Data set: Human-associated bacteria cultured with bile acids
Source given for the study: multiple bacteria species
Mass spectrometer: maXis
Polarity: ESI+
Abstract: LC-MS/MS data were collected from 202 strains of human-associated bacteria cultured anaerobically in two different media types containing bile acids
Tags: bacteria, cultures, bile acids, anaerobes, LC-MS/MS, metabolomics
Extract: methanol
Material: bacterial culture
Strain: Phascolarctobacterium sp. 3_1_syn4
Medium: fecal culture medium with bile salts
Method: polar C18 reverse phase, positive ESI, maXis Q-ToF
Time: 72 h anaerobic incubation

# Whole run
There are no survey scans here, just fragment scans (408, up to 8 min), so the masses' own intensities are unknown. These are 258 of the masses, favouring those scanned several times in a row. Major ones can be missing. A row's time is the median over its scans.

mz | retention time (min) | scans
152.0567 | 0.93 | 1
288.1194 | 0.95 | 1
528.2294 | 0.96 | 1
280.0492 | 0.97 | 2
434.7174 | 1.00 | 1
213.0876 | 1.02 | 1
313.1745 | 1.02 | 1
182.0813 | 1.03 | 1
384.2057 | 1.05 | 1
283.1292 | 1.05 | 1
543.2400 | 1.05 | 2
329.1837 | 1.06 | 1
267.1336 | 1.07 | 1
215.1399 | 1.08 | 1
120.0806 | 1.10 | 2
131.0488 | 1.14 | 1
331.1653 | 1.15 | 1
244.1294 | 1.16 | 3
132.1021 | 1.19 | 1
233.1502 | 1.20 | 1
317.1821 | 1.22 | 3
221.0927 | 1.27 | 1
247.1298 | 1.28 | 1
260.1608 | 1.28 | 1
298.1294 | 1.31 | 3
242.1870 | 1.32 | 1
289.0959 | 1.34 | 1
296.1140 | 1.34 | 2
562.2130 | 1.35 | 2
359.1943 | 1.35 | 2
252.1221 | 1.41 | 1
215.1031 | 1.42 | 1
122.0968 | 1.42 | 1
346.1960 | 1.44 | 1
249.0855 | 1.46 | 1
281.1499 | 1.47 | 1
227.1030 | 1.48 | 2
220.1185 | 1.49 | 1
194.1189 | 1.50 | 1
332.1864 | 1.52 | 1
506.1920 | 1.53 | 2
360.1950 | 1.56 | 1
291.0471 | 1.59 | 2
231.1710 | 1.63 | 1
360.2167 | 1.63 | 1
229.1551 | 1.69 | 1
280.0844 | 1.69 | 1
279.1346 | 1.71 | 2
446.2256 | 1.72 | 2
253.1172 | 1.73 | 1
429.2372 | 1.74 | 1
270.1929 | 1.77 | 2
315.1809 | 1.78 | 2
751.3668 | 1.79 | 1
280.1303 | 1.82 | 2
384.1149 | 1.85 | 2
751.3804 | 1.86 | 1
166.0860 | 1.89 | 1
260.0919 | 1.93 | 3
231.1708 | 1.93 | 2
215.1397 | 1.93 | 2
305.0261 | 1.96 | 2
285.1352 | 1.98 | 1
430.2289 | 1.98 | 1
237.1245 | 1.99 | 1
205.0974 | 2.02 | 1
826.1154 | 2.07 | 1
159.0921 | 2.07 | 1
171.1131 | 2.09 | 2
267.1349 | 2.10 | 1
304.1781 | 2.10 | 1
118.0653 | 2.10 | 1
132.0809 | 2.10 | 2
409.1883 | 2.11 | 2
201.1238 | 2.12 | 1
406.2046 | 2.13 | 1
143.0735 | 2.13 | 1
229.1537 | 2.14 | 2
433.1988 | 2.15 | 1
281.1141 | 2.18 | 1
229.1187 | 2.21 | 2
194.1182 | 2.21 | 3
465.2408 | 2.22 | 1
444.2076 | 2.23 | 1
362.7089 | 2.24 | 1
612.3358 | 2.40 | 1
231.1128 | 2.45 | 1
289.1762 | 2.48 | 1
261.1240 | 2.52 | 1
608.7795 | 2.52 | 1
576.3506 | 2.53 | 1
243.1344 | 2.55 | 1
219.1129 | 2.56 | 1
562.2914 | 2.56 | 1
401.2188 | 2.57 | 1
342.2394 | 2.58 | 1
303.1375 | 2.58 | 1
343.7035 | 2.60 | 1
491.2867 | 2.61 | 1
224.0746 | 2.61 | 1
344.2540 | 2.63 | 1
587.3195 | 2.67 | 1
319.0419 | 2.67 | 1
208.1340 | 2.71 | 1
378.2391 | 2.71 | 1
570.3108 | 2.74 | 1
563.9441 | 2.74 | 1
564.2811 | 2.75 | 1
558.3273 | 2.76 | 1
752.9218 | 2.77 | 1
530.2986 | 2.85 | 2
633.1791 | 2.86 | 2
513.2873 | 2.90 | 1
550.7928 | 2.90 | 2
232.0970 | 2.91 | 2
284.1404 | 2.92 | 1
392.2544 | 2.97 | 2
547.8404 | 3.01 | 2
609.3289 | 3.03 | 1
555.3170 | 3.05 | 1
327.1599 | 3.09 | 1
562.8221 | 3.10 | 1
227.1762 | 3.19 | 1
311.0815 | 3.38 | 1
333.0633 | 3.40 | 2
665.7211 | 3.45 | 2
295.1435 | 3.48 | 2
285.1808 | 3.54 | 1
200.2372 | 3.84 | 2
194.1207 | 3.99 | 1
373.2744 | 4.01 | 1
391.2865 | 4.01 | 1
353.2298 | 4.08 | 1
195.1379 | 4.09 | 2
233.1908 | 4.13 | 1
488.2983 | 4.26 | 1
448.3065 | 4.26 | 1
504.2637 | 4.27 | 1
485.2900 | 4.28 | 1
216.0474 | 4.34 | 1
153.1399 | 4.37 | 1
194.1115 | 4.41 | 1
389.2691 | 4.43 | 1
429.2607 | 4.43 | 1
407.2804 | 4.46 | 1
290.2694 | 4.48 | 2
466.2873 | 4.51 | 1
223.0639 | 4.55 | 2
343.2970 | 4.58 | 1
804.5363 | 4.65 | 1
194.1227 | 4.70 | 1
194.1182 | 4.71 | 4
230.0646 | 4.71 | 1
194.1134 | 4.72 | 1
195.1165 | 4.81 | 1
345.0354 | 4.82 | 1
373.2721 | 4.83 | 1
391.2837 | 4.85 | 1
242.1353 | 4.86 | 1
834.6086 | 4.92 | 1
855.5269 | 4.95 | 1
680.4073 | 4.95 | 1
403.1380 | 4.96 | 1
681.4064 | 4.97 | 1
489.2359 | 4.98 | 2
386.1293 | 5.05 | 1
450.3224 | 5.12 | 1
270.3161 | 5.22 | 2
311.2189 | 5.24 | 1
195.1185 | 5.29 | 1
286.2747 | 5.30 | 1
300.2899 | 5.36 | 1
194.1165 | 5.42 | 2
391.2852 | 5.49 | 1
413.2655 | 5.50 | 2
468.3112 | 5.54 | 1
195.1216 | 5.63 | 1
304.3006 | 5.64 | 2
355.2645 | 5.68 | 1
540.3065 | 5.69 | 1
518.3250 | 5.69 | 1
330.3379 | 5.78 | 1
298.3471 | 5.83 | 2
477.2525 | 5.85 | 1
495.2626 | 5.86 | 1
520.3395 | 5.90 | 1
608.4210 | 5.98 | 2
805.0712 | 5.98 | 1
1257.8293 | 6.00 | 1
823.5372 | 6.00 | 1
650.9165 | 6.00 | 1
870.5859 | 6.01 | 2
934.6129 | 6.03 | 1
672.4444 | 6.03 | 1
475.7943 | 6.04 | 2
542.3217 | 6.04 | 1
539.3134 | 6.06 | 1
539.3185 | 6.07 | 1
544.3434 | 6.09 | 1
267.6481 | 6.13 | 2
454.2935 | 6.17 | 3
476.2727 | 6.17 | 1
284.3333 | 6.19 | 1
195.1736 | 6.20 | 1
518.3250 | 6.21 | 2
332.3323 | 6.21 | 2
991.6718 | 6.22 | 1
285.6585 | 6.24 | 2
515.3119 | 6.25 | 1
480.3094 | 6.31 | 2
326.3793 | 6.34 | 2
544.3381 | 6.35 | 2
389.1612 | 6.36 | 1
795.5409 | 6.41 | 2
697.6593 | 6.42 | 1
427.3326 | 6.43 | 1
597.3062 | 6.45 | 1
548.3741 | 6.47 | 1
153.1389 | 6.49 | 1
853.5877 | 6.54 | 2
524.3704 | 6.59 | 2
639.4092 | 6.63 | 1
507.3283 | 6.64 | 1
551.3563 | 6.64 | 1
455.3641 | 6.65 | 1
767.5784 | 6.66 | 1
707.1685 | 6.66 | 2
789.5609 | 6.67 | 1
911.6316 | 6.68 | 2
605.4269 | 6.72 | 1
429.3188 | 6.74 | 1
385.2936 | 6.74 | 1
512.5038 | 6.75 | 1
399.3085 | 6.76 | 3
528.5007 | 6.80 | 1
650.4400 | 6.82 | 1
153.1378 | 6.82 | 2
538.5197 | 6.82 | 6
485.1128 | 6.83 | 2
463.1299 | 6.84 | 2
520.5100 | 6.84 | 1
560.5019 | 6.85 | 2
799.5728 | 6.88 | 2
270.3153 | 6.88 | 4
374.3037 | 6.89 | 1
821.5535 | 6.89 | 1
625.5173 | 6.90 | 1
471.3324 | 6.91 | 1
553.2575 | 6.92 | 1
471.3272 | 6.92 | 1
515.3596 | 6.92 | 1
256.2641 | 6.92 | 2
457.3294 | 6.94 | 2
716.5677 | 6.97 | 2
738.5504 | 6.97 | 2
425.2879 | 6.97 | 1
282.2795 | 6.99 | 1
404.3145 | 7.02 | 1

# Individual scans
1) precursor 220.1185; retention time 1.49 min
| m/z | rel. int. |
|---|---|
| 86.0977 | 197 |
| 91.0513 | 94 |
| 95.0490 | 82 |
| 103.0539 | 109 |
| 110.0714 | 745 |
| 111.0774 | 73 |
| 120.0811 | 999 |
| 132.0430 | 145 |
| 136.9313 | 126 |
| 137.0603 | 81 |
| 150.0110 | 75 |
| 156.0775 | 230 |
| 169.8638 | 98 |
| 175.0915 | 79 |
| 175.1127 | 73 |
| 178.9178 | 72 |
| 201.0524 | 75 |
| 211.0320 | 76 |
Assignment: Tentatively pantothenic acid, CC(C)(CO)C(O)C(=O)NCCC(=O)O or a related isomer (C9H17NO5, [M+H]+). A better scan would help confirm this. Estimated probability 0.58.
Ranked candidates for C9H17NO5 [M+H]+:
- pantothenic acid, CC(C)(CO)C(O)C(=O)NCCC(=O)O, p=35%
- other, p=65%

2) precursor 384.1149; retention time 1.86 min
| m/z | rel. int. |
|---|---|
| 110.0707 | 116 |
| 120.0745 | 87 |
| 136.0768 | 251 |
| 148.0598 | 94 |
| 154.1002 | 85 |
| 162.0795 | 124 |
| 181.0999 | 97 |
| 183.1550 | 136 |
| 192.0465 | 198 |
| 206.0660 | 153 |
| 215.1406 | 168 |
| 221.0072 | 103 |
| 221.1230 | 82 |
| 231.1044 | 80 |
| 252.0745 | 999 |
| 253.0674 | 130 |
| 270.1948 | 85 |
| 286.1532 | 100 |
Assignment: Tentatively S-N6-succinyladenosine, O=C(O)CC(Nc1ncnc2c1ncn2C1OC(CO)C(O)C1O)C(=O)O (C14H17N5O8, [M+H]+). Estimated probability 0.63.
Ranked candidates for C14H17N5O8 [M+H]+:
- S-N6-succinyladenosine, O=C(O)CC(Nc1ncnc2c1ncn2C1OC(CO)C(O)C1O)C(=O)O, p=63%
- Nc1nc2c(c(=O)[nH]1)n(CC=CC(=O)O)c(=O)n2C1OC(CO)C(O)C1O, p=4%
- other, p=33%

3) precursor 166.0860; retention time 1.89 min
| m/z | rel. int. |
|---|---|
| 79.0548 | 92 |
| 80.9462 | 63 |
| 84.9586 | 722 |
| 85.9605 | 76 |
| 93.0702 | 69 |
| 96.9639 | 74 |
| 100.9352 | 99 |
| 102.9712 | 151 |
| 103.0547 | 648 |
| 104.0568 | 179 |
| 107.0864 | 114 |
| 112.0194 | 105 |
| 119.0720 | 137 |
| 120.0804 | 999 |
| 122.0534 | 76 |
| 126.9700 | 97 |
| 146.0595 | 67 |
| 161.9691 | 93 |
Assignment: Mass differences fit CH2O2 to 120.0804. [M+H]+ of C9H11NO2, probably Phenylalanine, NC(Cc1ccccc1)C(=O)O. Estimated probability 0.85. Class: Carboxylic acids and derivatives. A better scan would help confirm this.
Ranked candidates for C9H11NO2 [M+H]+:
- Phenylalanine, NC(Cc1ccccc1)C(=O)O, p=85%
- other, p=15%

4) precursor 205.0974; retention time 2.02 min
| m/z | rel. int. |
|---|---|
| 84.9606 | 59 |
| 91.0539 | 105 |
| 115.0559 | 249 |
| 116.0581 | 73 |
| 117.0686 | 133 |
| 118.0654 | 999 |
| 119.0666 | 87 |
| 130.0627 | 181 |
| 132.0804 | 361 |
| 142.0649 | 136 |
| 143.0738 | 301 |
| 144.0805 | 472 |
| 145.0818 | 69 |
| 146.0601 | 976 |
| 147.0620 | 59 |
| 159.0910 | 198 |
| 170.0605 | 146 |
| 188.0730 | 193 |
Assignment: Tryptophan, C11H12N2O2, [M+H]+, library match (level 2). SMILES NC(Cc1c[nH]c2ccccc12)C(=O)O

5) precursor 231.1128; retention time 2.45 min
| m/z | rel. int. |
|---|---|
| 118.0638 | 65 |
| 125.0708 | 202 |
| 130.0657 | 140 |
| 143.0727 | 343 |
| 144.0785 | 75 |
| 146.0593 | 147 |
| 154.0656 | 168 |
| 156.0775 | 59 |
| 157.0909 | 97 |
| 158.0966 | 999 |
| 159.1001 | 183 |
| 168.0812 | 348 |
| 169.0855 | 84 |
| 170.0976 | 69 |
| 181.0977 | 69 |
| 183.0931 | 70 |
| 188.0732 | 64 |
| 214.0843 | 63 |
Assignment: [M+H]+ of C13H14N2O2. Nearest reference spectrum Tetrahydroharman-3-carboxylic acid, CC1NC(C(=O)O)Cc2c1[nH]c1ccccc21; the fit is partial, so an isomer is as likely. Class: Alkaloids and derivatives / Harmala alkaloids.

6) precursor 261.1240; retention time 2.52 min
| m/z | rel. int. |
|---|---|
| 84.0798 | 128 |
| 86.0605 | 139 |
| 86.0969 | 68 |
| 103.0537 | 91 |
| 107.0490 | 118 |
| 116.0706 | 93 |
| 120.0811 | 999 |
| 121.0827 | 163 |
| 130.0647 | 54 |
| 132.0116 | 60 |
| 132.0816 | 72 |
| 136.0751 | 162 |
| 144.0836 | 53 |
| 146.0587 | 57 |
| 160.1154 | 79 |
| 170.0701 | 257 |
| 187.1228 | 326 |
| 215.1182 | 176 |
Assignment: Mass differences fit CH2O2 to 215.1182, C2H2O3 to 187.1228. Tentatively cyclo(Phe-4-Hyp), O=C1C(Cc2ccccc2)N=C(O)C2CC(O)CN12 (C14H16N2O3, [M+H]+). Estimated probability 0.53. Class: Carboxylic acids and derivatives.
Ranked candidates for C14H16N2O3 [M+H]+:
- cyclo(Phe-4-Hyp), O=C1C(Cc2ccccc2)N=C(O)C2CC(O)CN12, p=53%
- cyclo(-L-Phe-D-6-Hyp), O=C1C(Cc2ccccc2)N=C(O)C2(O)CCCN12, p=10%
- O=C1NC(Cc2ccccc2)C(=O)N2CCC(O)C12, p=6%
- 3S-hydroxylcyclo(S-Pro-S-Phe), O=C1NC(Cc2ccccc2)C(=O)N2C(O)CCC12, p=4%
- other, p=27%

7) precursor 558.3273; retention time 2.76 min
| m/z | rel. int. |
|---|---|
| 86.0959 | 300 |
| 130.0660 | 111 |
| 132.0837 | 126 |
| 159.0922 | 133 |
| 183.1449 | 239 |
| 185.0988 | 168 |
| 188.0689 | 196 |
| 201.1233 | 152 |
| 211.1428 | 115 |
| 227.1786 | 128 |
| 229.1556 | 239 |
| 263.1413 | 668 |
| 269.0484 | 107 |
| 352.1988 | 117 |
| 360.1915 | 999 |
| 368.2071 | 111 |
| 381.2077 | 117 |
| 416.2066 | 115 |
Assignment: Tentatively CC(C)C(N)C(=O)NC(C(=O)N1CCCC1C(=O)N1CCCC1C(=O)NC(Cc1ccccc1)C(=O)O)C(C)C or a related isomer (C29H43N5O6, [M+H]+). Estimated probability 0.70. Class: Polypeptides. A better scan would help confirm this.

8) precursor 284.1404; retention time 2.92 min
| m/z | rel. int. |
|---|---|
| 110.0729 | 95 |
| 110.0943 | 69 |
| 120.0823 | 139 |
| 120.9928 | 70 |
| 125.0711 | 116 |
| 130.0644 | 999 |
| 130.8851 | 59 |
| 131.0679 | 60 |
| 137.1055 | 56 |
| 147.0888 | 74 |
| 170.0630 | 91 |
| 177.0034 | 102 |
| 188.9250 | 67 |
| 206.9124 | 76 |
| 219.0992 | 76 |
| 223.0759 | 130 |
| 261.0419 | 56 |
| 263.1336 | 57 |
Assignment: Tentatively cyclo(L-Trp-L-Pro), O=C1NC(Cc2c[nH]c3ccccc23)C(=O)N2CCCC12 or a related isomer (C16H17N3O2, [M+H]+). Estimated probability 0.56.

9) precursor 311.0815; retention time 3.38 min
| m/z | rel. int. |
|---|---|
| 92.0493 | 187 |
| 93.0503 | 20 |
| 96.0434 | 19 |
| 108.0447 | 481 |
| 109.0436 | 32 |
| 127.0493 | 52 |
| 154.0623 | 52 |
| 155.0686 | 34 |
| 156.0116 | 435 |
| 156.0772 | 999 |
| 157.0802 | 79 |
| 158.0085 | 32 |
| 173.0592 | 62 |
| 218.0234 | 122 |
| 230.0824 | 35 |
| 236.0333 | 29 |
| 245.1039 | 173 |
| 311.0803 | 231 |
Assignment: Peaks explained: 156.0772 C6H10N3O2+, 108.0447 C6H6NO+. Sulfadimethoxine, C12H14N4O4S, [M+H]+, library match (level 2). SMILES COc1cc(NS(=O)(=O)c2ccc(N)cc2)nc(OC)n1 Could also be Sulfadoxine (COc1ncnc(NS(=O)(=O)c2ccc(N)cc2)c1OC).

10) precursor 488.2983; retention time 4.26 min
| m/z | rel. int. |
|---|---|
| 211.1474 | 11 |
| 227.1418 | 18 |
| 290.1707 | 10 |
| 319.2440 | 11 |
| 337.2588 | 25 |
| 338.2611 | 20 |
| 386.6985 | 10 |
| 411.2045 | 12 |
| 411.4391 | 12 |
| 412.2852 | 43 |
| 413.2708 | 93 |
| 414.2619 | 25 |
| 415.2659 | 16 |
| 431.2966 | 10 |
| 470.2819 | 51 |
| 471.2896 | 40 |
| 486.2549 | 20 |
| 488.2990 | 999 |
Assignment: Tentatively glycocholic acid, CC(CCC(=O)NCC(=O)O)C1CCC2C3C(O)CC4CC(O)CCC4(C)C3CC(O)C12C or a related isomer (C26H43NO6, [M+Na]+). Estimated probability 0.64.

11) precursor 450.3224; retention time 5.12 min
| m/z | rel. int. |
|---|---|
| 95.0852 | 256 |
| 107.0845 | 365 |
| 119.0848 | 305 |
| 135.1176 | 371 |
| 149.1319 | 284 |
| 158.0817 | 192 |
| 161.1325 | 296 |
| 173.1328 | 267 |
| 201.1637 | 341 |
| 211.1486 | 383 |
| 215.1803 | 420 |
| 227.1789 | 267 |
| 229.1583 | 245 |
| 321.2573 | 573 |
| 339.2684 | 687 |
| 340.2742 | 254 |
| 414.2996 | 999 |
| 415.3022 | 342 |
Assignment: Mass differences fit 2 H2O to 414.2996. [M+H]+ of C26H43NO5, probably Glycoursodeoxycholic acid, CC(CCC(=O)NCC(=O)O)C1CCC2C3C(O)CC4CC(O)CCC4(C)C3CCC12C. Estimated probability 0.80. Class: Steroids and steroid derivatives.
Ranked candidates for C26H43NO5 [M+H]+:
- Glycoursodeoxycholic acid, CC(CCC(=O)NCC(=O)O)C1CCC2C3C(O)CC4CC(O)CCC4(C)C3CCC12C, p=80%
- glycodeoxycholic acid, CC(CCC(=O)NCC(=O)O)C1CCC2C3CCC4CC(O)CCC4(C)C3CC(O)C12C, p=3%
- other, p=17%

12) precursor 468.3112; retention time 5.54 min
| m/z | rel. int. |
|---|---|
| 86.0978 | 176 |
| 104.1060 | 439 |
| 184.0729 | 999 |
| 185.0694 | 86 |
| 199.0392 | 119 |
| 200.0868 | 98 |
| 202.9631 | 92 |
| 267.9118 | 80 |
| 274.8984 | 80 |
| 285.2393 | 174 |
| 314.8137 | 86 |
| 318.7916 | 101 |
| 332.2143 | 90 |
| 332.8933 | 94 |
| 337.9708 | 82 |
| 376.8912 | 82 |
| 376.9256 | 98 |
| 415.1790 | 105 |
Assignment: LPC 14:0, C22H46NO7P, [M+H]+; lysophosphatidylcholine by its class-specific fragments.

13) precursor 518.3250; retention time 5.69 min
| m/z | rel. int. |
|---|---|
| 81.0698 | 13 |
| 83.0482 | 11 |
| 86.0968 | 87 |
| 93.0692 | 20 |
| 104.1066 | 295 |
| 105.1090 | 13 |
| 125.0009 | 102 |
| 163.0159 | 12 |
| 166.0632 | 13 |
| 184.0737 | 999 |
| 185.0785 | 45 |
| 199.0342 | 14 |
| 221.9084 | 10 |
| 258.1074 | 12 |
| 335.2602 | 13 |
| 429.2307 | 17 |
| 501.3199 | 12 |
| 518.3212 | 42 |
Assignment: Assigned ions: 184.0737 C5H15NO4P+, 125.0009 C2H6O4P+, 104.1066 C5H14NO+. Level 3: LPC 18:3 | C26H48NO7P | [M+H]+. Double-bond position and branching are not determined.

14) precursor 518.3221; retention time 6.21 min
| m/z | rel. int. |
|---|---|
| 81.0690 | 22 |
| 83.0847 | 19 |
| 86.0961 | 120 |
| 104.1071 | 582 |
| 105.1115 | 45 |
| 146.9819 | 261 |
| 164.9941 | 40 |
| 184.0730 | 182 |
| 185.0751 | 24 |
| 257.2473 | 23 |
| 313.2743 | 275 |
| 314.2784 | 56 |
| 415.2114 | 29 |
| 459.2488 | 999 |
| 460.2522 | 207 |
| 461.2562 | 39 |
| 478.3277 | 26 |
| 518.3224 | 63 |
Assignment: Tentative: LPC 16:0 (C24H50NO7P, [M+Na]+).

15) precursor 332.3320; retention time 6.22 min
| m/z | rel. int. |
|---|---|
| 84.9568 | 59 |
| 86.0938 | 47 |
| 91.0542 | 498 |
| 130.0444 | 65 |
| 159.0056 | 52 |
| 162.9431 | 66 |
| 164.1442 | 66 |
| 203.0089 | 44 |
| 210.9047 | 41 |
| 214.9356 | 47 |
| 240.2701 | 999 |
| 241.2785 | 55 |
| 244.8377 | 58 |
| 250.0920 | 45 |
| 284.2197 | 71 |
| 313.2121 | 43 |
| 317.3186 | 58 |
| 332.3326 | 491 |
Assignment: Likely Benzyl-dimethyl-tetradecylammonium, CCCCCCCCCCCCCC[N+](C)(C)Cc1ccccc1 or a close isomer (C23H42N, [M]+). Estimated probability 0.76. Class: Benzene and substituted derivatives. A better scan would help confirm this.
Ranked candidates for C23H42N [M]+:
- Benzyl-dimethyl-tetradecylammonium, CCCCCCCCCCCCCC[N+](C)(C)Cc1ccccc1, p=30%
- other, p=70%

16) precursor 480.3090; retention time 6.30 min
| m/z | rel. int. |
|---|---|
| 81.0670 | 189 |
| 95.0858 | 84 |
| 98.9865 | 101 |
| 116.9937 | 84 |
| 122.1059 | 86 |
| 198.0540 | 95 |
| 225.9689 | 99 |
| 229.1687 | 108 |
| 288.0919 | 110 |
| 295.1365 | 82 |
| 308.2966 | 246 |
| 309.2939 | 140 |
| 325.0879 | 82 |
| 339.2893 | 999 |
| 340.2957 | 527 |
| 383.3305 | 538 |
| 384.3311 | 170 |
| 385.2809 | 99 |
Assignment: [M+H]+ of LPE 18:1, C23H46NO7P (rule-based lipid annotation).

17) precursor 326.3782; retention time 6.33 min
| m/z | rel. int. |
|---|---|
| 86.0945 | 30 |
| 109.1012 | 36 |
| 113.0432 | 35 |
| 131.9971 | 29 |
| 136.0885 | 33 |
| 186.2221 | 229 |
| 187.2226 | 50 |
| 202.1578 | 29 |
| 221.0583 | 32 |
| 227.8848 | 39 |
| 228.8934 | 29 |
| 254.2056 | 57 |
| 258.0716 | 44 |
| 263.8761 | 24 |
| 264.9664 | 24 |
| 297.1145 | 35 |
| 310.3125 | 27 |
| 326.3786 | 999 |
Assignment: Tentatively Didecyl-dimethylammonium, CCCCCCCCCC[N+](C)(C)CCCCCCCCCC or a related isomer (C22H48N, [M]+).

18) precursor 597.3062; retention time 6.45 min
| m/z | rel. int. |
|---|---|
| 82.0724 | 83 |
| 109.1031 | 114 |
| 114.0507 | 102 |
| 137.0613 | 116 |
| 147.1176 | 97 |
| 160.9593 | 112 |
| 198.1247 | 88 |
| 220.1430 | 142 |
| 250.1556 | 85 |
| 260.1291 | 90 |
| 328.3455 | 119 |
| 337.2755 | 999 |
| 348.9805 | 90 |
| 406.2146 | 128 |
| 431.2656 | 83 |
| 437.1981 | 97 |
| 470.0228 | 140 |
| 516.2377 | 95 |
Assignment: Tentatively the lipid LPI 18:2 (C27H49O12P, [M+H]+). A better scan would help confirm this. Estimated probability 0.51.

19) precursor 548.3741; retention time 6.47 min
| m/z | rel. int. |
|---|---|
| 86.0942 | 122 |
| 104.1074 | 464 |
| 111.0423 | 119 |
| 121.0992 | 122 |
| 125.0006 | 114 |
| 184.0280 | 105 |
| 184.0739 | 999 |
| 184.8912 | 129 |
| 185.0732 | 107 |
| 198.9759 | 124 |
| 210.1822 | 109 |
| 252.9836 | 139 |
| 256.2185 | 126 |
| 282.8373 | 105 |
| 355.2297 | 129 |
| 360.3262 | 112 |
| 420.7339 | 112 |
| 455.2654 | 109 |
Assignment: Fragment formulas: 360.3262 C24H42NO+, 184.0739 C5H15NO4P+, 125.0006 C2H6O4P+, 104.1074 C5H14NO+. Lipid: LPC 20:2 (C28H54NO7P, [M+H]+).

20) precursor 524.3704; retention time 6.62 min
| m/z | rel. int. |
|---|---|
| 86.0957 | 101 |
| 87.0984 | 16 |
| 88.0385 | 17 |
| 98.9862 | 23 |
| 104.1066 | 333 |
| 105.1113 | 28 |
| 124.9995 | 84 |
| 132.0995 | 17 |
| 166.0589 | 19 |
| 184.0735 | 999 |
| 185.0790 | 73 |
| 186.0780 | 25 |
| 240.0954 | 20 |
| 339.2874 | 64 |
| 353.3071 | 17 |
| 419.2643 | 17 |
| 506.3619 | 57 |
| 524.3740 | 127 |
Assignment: Peaks explained: 506.3619 C26H53NO6P+, 184.0735 C5H15NO4P+, 124.9995 C2H6O4P+, 104.1066 C5H14NO+, 86.0957 C5H12N+. LPC 18:0, C26H54NO7P, [M+H]+; lysophosphatidylcholine by its class-specific fragments.

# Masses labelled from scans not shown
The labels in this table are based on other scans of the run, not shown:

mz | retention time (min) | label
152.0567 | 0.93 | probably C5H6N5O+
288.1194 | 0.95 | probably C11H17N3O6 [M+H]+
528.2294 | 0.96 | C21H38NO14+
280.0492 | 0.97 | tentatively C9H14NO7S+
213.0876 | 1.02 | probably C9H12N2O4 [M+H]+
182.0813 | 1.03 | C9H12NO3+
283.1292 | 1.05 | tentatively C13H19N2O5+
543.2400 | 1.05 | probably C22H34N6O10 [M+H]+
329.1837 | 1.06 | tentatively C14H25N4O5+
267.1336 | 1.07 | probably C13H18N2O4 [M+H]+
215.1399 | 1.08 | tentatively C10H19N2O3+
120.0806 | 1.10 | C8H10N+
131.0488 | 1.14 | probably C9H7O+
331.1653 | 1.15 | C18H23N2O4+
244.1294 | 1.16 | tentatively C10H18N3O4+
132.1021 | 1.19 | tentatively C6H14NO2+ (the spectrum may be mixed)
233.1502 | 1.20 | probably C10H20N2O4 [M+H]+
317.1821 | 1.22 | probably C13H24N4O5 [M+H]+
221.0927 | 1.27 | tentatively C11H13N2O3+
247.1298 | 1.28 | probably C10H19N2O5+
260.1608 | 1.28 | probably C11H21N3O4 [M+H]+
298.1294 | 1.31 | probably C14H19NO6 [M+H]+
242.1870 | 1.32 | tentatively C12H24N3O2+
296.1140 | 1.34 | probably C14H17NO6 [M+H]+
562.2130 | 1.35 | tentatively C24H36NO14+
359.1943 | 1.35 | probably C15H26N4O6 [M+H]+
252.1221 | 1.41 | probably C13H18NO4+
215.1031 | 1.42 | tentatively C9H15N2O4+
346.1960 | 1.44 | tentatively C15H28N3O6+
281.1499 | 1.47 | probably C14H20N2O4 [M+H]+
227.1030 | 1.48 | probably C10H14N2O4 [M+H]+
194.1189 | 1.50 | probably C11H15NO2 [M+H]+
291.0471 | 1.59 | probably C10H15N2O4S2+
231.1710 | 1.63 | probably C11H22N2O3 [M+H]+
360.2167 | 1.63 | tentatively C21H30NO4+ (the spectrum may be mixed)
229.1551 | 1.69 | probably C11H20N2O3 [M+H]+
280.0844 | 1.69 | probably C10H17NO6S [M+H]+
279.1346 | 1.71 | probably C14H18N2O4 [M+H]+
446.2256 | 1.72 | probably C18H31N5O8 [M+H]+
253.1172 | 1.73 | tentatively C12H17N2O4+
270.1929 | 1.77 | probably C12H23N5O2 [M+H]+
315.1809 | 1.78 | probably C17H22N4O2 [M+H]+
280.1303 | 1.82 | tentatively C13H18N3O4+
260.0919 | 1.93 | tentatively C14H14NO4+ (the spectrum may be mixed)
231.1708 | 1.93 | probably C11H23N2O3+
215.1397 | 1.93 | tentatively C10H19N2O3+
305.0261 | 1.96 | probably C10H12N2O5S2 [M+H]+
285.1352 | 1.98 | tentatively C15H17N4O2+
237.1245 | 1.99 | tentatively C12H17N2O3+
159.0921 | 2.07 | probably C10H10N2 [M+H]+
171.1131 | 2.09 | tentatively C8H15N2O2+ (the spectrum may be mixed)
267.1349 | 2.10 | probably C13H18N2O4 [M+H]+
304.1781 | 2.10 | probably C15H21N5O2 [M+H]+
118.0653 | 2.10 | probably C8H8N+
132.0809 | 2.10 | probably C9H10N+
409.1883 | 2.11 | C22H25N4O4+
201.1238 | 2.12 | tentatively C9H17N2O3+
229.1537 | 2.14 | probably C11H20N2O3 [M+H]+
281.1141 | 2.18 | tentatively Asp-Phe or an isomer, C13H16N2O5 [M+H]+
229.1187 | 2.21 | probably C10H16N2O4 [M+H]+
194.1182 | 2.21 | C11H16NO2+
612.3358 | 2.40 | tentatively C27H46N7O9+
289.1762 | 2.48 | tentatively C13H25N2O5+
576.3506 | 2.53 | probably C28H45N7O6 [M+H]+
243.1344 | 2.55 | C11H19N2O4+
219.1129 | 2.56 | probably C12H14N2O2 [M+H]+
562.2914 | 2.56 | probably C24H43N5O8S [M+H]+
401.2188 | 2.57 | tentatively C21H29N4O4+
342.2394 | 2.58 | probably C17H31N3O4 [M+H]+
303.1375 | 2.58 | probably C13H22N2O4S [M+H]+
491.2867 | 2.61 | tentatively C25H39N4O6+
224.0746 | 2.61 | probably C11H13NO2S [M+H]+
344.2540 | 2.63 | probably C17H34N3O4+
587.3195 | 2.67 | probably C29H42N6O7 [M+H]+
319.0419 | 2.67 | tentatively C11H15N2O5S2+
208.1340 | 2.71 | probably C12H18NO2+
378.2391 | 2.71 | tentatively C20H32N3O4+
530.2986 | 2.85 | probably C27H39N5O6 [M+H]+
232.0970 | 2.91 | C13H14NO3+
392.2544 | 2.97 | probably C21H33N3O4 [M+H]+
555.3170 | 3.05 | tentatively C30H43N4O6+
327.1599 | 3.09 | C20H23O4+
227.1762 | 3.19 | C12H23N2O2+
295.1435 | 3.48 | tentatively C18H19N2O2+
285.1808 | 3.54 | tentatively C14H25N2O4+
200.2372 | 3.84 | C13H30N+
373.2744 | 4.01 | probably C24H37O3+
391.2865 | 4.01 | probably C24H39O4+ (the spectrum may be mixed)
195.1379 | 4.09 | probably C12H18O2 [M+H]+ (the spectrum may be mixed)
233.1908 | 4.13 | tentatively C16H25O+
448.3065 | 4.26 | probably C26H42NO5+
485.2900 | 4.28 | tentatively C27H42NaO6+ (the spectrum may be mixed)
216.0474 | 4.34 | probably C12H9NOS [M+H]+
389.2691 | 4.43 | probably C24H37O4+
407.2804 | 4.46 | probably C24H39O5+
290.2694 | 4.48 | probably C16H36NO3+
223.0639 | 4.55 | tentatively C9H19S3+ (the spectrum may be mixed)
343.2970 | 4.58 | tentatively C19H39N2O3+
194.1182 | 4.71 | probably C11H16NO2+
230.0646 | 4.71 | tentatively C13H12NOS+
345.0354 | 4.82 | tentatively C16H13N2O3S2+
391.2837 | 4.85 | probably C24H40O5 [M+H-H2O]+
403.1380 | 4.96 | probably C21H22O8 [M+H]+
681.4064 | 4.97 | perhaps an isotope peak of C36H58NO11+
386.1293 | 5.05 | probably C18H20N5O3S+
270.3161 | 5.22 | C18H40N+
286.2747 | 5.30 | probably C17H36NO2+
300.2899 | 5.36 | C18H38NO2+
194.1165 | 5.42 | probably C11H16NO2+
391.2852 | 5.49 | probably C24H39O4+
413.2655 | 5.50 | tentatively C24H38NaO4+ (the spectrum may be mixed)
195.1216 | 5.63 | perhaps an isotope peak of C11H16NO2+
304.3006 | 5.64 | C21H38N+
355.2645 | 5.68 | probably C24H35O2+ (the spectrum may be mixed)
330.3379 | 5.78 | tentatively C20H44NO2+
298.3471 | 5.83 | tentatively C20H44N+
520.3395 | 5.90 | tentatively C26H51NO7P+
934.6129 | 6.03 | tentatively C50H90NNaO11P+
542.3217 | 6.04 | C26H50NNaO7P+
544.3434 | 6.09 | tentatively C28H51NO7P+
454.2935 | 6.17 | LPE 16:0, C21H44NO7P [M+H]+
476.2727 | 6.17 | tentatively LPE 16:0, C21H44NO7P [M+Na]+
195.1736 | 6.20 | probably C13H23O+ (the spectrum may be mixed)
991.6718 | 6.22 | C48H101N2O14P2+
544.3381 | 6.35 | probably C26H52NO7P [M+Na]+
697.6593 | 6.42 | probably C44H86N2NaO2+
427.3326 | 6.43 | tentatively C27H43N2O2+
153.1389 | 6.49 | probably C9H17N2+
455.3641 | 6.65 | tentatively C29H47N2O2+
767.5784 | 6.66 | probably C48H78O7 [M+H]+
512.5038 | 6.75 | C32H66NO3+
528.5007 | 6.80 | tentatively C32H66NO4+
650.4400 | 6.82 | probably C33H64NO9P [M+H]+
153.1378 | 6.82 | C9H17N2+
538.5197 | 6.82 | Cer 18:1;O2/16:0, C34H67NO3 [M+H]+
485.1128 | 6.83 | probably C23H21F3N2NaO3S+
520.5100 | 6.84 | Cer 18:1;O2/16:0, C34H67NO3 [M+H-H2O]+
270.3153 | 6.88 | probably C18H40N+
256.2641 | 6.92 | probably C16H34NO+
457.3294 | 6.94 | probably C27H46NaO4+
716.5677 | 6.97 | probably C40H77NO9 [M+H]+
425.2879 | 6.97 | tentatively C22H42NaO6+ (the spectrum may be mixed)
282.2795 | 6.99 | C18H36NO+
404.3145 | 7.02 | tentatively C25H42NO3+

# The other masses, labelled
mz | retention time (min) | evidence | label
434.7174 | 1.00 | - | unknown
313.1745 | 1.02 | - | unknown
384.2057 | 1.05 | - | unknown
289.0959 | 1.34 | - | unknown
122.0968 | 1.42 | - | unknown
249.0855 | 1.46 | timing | probably [M+Na]+ of the molecule that gives 227.1030 (C10H14N2O4)
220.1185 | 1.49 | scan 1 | tentatively pantothenic acid or an isomer, C9H17NO5 [M+H]+
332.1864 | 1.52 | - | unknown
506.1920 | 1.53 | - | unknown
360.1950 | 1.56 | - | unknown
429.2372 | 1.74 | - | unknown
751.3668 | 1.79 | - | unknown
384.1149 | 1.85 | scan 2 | tentatively S-N6-succinyladenosine, C14H17N5O8 [M+H]+
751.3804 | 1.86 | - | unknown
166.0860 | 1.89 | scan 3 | likely Phenylalanine, C9H11NO2 [M+H]+
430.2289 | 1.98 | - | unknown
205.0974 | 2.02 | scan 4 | putatively Tryptophan, C11H12N2O2 [M+H]+
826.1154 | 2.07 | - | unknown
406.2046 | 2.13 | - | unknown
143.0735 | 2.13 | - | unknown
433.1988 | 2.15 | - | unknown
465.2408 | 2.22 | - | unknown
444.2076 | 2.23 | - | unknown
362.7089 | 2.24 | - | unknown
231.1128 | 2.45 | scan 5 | tentatively Tetrahydroharman-3-carboxylic acid or an isomer, C13H14N2O2 [M+H]+
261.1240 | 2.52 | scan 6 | tentatively cyclo(Phe-4-Hyp), C14H16N2O3 [M+H]+
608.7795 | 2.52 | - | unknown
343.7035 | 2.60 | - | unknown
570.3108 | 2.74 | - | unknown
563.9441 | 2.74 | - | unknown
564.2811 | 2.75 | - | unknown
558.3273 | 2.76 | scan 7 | tentatively CC(C)C(N)C(=O)NC(C(=O)N1CCCC1C(=O)N1CCCC1C(=O)NC(Cc1ccccc1)C(=O)O)C(C)C or an isomer, C29H43N5O6 [M+H]+
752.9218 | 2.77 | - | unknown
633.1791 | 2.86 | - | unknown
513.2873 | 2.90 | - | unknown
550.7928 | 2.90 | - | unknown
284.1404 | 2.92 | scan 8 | tentatively cyclo(L-Trp-L-Pro) or an isomer, C16H17N3O2 [M+H]+
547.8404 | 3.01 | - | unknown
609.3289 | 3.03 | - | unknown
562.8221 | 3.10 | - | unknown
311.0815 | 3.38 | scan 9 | putatively Sulfadimethoxine or an isomer, C12H14N4O4S [M+H]+, often an added standard
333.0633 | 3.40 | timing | probably [M+Na]+ of the molecule that gives 311.0815 (putatively Sulfadimethoxine or an isomer), often an added standard
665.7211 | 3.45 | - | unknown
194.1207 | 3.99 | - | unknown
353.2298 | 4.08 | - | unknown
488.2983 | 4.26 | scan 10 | tentatively glycocholic acid or an isomer, C26H43NO6 [M+Na]+
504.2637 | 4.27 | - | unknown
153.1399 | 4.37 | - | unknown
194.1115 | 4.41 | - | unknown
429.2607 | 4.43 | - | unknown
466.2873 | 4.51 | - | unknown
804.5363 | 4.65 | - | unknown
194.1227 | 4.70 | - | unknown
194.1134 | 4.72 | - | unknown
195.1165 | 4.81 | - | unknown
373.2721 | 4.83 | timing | probably [M+H-2H2O]+ of the molecule that gives 391.2837 (C24H40O5)
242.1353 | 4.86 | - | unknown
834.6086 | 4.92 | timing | probably [2M+NH4]+ of the molecule that gives 391.2837 (C24H40O5)
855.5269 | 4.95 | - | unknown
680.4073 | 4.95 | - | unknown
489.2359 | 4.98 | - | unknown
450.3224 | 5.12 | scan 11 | likely Glycoursodeoxycholic acid, C26H43NO5 [M+H]+
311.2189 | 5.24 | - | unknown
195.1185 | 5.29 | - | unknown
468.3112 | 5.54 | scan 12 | LPC 14:0, C22H46NO7P [M+H]+
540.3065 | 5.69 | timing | probably [M+Na]+ of the molecule that gives 518.3250 (LPC 18:3)
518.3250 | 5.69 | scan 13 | LPC 18:3, C26H48NO7P [M+H]+
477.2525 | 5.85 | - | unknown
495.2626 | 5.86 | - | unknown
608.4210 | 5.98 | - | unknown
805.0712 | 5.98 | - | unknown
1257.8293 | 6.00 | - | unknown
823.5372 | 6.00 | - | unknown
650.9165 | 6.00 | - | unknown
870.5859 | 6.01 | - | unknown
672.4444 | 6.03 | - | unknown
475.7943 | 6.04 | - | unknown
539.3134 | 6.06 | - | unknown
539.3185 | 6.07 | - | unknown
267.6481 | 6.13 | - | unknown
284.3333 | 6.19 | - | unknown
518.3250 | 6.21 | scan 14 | tentatively LPC 16:0 or an isomer, C24H50NO7P [M+Na]+
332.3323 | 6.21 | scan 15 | likely Benzyl-dimethyl-tetradecylammonium or an isomer, C23H42N [M]+, usually a lab contaminant
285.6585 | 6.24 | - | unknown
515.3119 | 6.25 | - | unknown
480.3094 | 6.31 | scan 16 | LPE 18:1, C23H46NO7P [M+H]+
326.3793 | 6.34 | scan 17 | tentatively Didecyl-dimethylammonium or an isomer, C22H48N [M]+, usually a lab contaminant
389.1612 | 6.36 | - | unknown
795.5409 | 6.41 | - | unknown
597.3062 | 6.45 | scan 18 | tentatively LPI 18:2, C27H49O12P [M+H]+
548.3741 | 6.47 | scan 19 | LPC 20:2, C28H54NO7P [M+H]+
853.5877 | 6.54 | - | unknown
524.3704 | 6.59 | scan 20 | LPC 18:0, C26H54NO7P [M+H]+
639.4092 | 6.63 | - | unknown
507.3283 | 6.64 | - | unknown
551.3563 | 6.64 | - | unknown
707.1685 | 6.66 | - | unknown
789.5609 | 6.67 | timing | probably [M+Na]+ of the molecule that gives 767.5784 (C48H78O7)
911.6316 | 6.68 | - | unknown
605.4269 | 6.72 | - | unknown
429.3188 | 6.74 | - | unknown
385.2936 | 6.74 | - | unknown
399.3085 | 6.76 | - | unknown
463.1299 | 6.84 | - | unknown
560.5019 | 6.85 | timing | probably [M+Na]+ of the molecule that gives 538.5197 (Cer 18:1;O2/16:0)
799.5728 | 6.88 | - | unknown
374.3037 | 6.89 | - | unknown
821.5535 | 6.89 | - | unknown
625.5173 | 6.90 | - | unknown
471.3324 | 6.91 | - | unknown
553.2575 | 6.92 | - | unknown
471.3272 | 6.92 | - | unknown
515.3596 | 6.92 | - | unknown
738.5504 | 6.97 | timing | probably [M+Na]+ of the molecule that gives 716.5677 (C40H77NO9)

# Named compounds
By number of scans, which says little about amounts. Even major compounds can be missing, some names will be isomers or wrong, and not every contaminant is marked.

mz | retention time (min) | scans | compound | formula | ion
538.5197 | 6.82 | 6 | Cer 18:1;O2/16:0 | C34H67NO3 | [M+H]+
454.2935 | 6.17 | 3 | LPE 16:0 | C21H44NO7P | [M+H]+
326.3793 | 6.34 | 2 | tentatively Didecyl-dimethylammonium or an isomer, usually a lab contaminant | C22H48N | [M]+
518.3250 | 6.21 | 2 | tentatively LPC 16:0 or an isomer | C24H50NO7P | [M+Na]+
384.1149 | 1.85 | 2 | tentatively S-N6-succinyladenosine | C14H17N5O8 | [M+H]+
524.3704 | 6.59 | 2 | LPC 18:0 | C26H54NO7P | [M+H]+
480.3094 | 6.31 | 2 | LPE 18:1 | C23H46NO7P | [M+H]+
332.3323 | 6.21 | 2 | likely Benzyl-dimethyl-tetradecylammonium or an isomer, usually a lab contaminant | C23H42N | [M]+
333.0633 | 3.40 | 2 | putatively Sulfadimethoxine or an isomer, often an added standard | C12H14N4O4S | probably [M+Na]+
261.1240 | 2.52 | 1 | tentatively cyclo(Phe-4-Hyp) | C14H16N2O3 | [M+H]+
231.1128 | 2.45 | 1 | tentatively Tetrahydroharman-3-carboxylic acid or an isomer | C13H14N2O2 | [M+H]+
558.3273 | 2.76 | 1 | tentatively CC(C)C(N)C(=O)NC(C(=O)N1CCCC1C(=O)N1CCCC1C(=O)NC(Cc1ccccc1)C(=O)O)C(C)C or an isomer | C29H43N5O6 | [M+H]+
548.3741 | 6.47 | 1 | LPC 20:2 | C28H54NO7P | [M+H]+
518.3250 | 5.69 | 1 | LPC 18:3 | C26H48NO7P | [M+H]+
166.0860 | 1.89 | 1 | likely Phenylalanine | C9H11NO2 | [M+H]+
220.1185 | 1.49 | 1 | tentatively pantothenic acid or an isomer | C9H17NO5 | [M+H]+
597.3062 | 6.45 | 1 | tentatively LPI 18:2 | C27H49O12P | [M+H]+
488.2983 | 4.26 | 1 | tentatively glycocholic acid or an isomer | C26H43NO6 | [M+Na]+
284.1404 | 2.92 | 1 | tentatively cyclo(L-Trp-L-Pro) or an isomer | C16H17N3O2 | [M+H]+
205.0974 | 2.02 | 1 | putatively Tryptophan | C11H12N2O2 | [M+H]+
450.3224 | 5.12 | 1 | likely Glycoursodeoxycholic acid | C26H43NO5 | [M+H]+
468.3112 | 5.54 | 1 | LPC 14:0 | C22H46NO7P | [M+H]+
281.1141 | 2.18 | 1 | tentatively Asp-Phe or an isomer | C13H16N2O5 | [M+H]+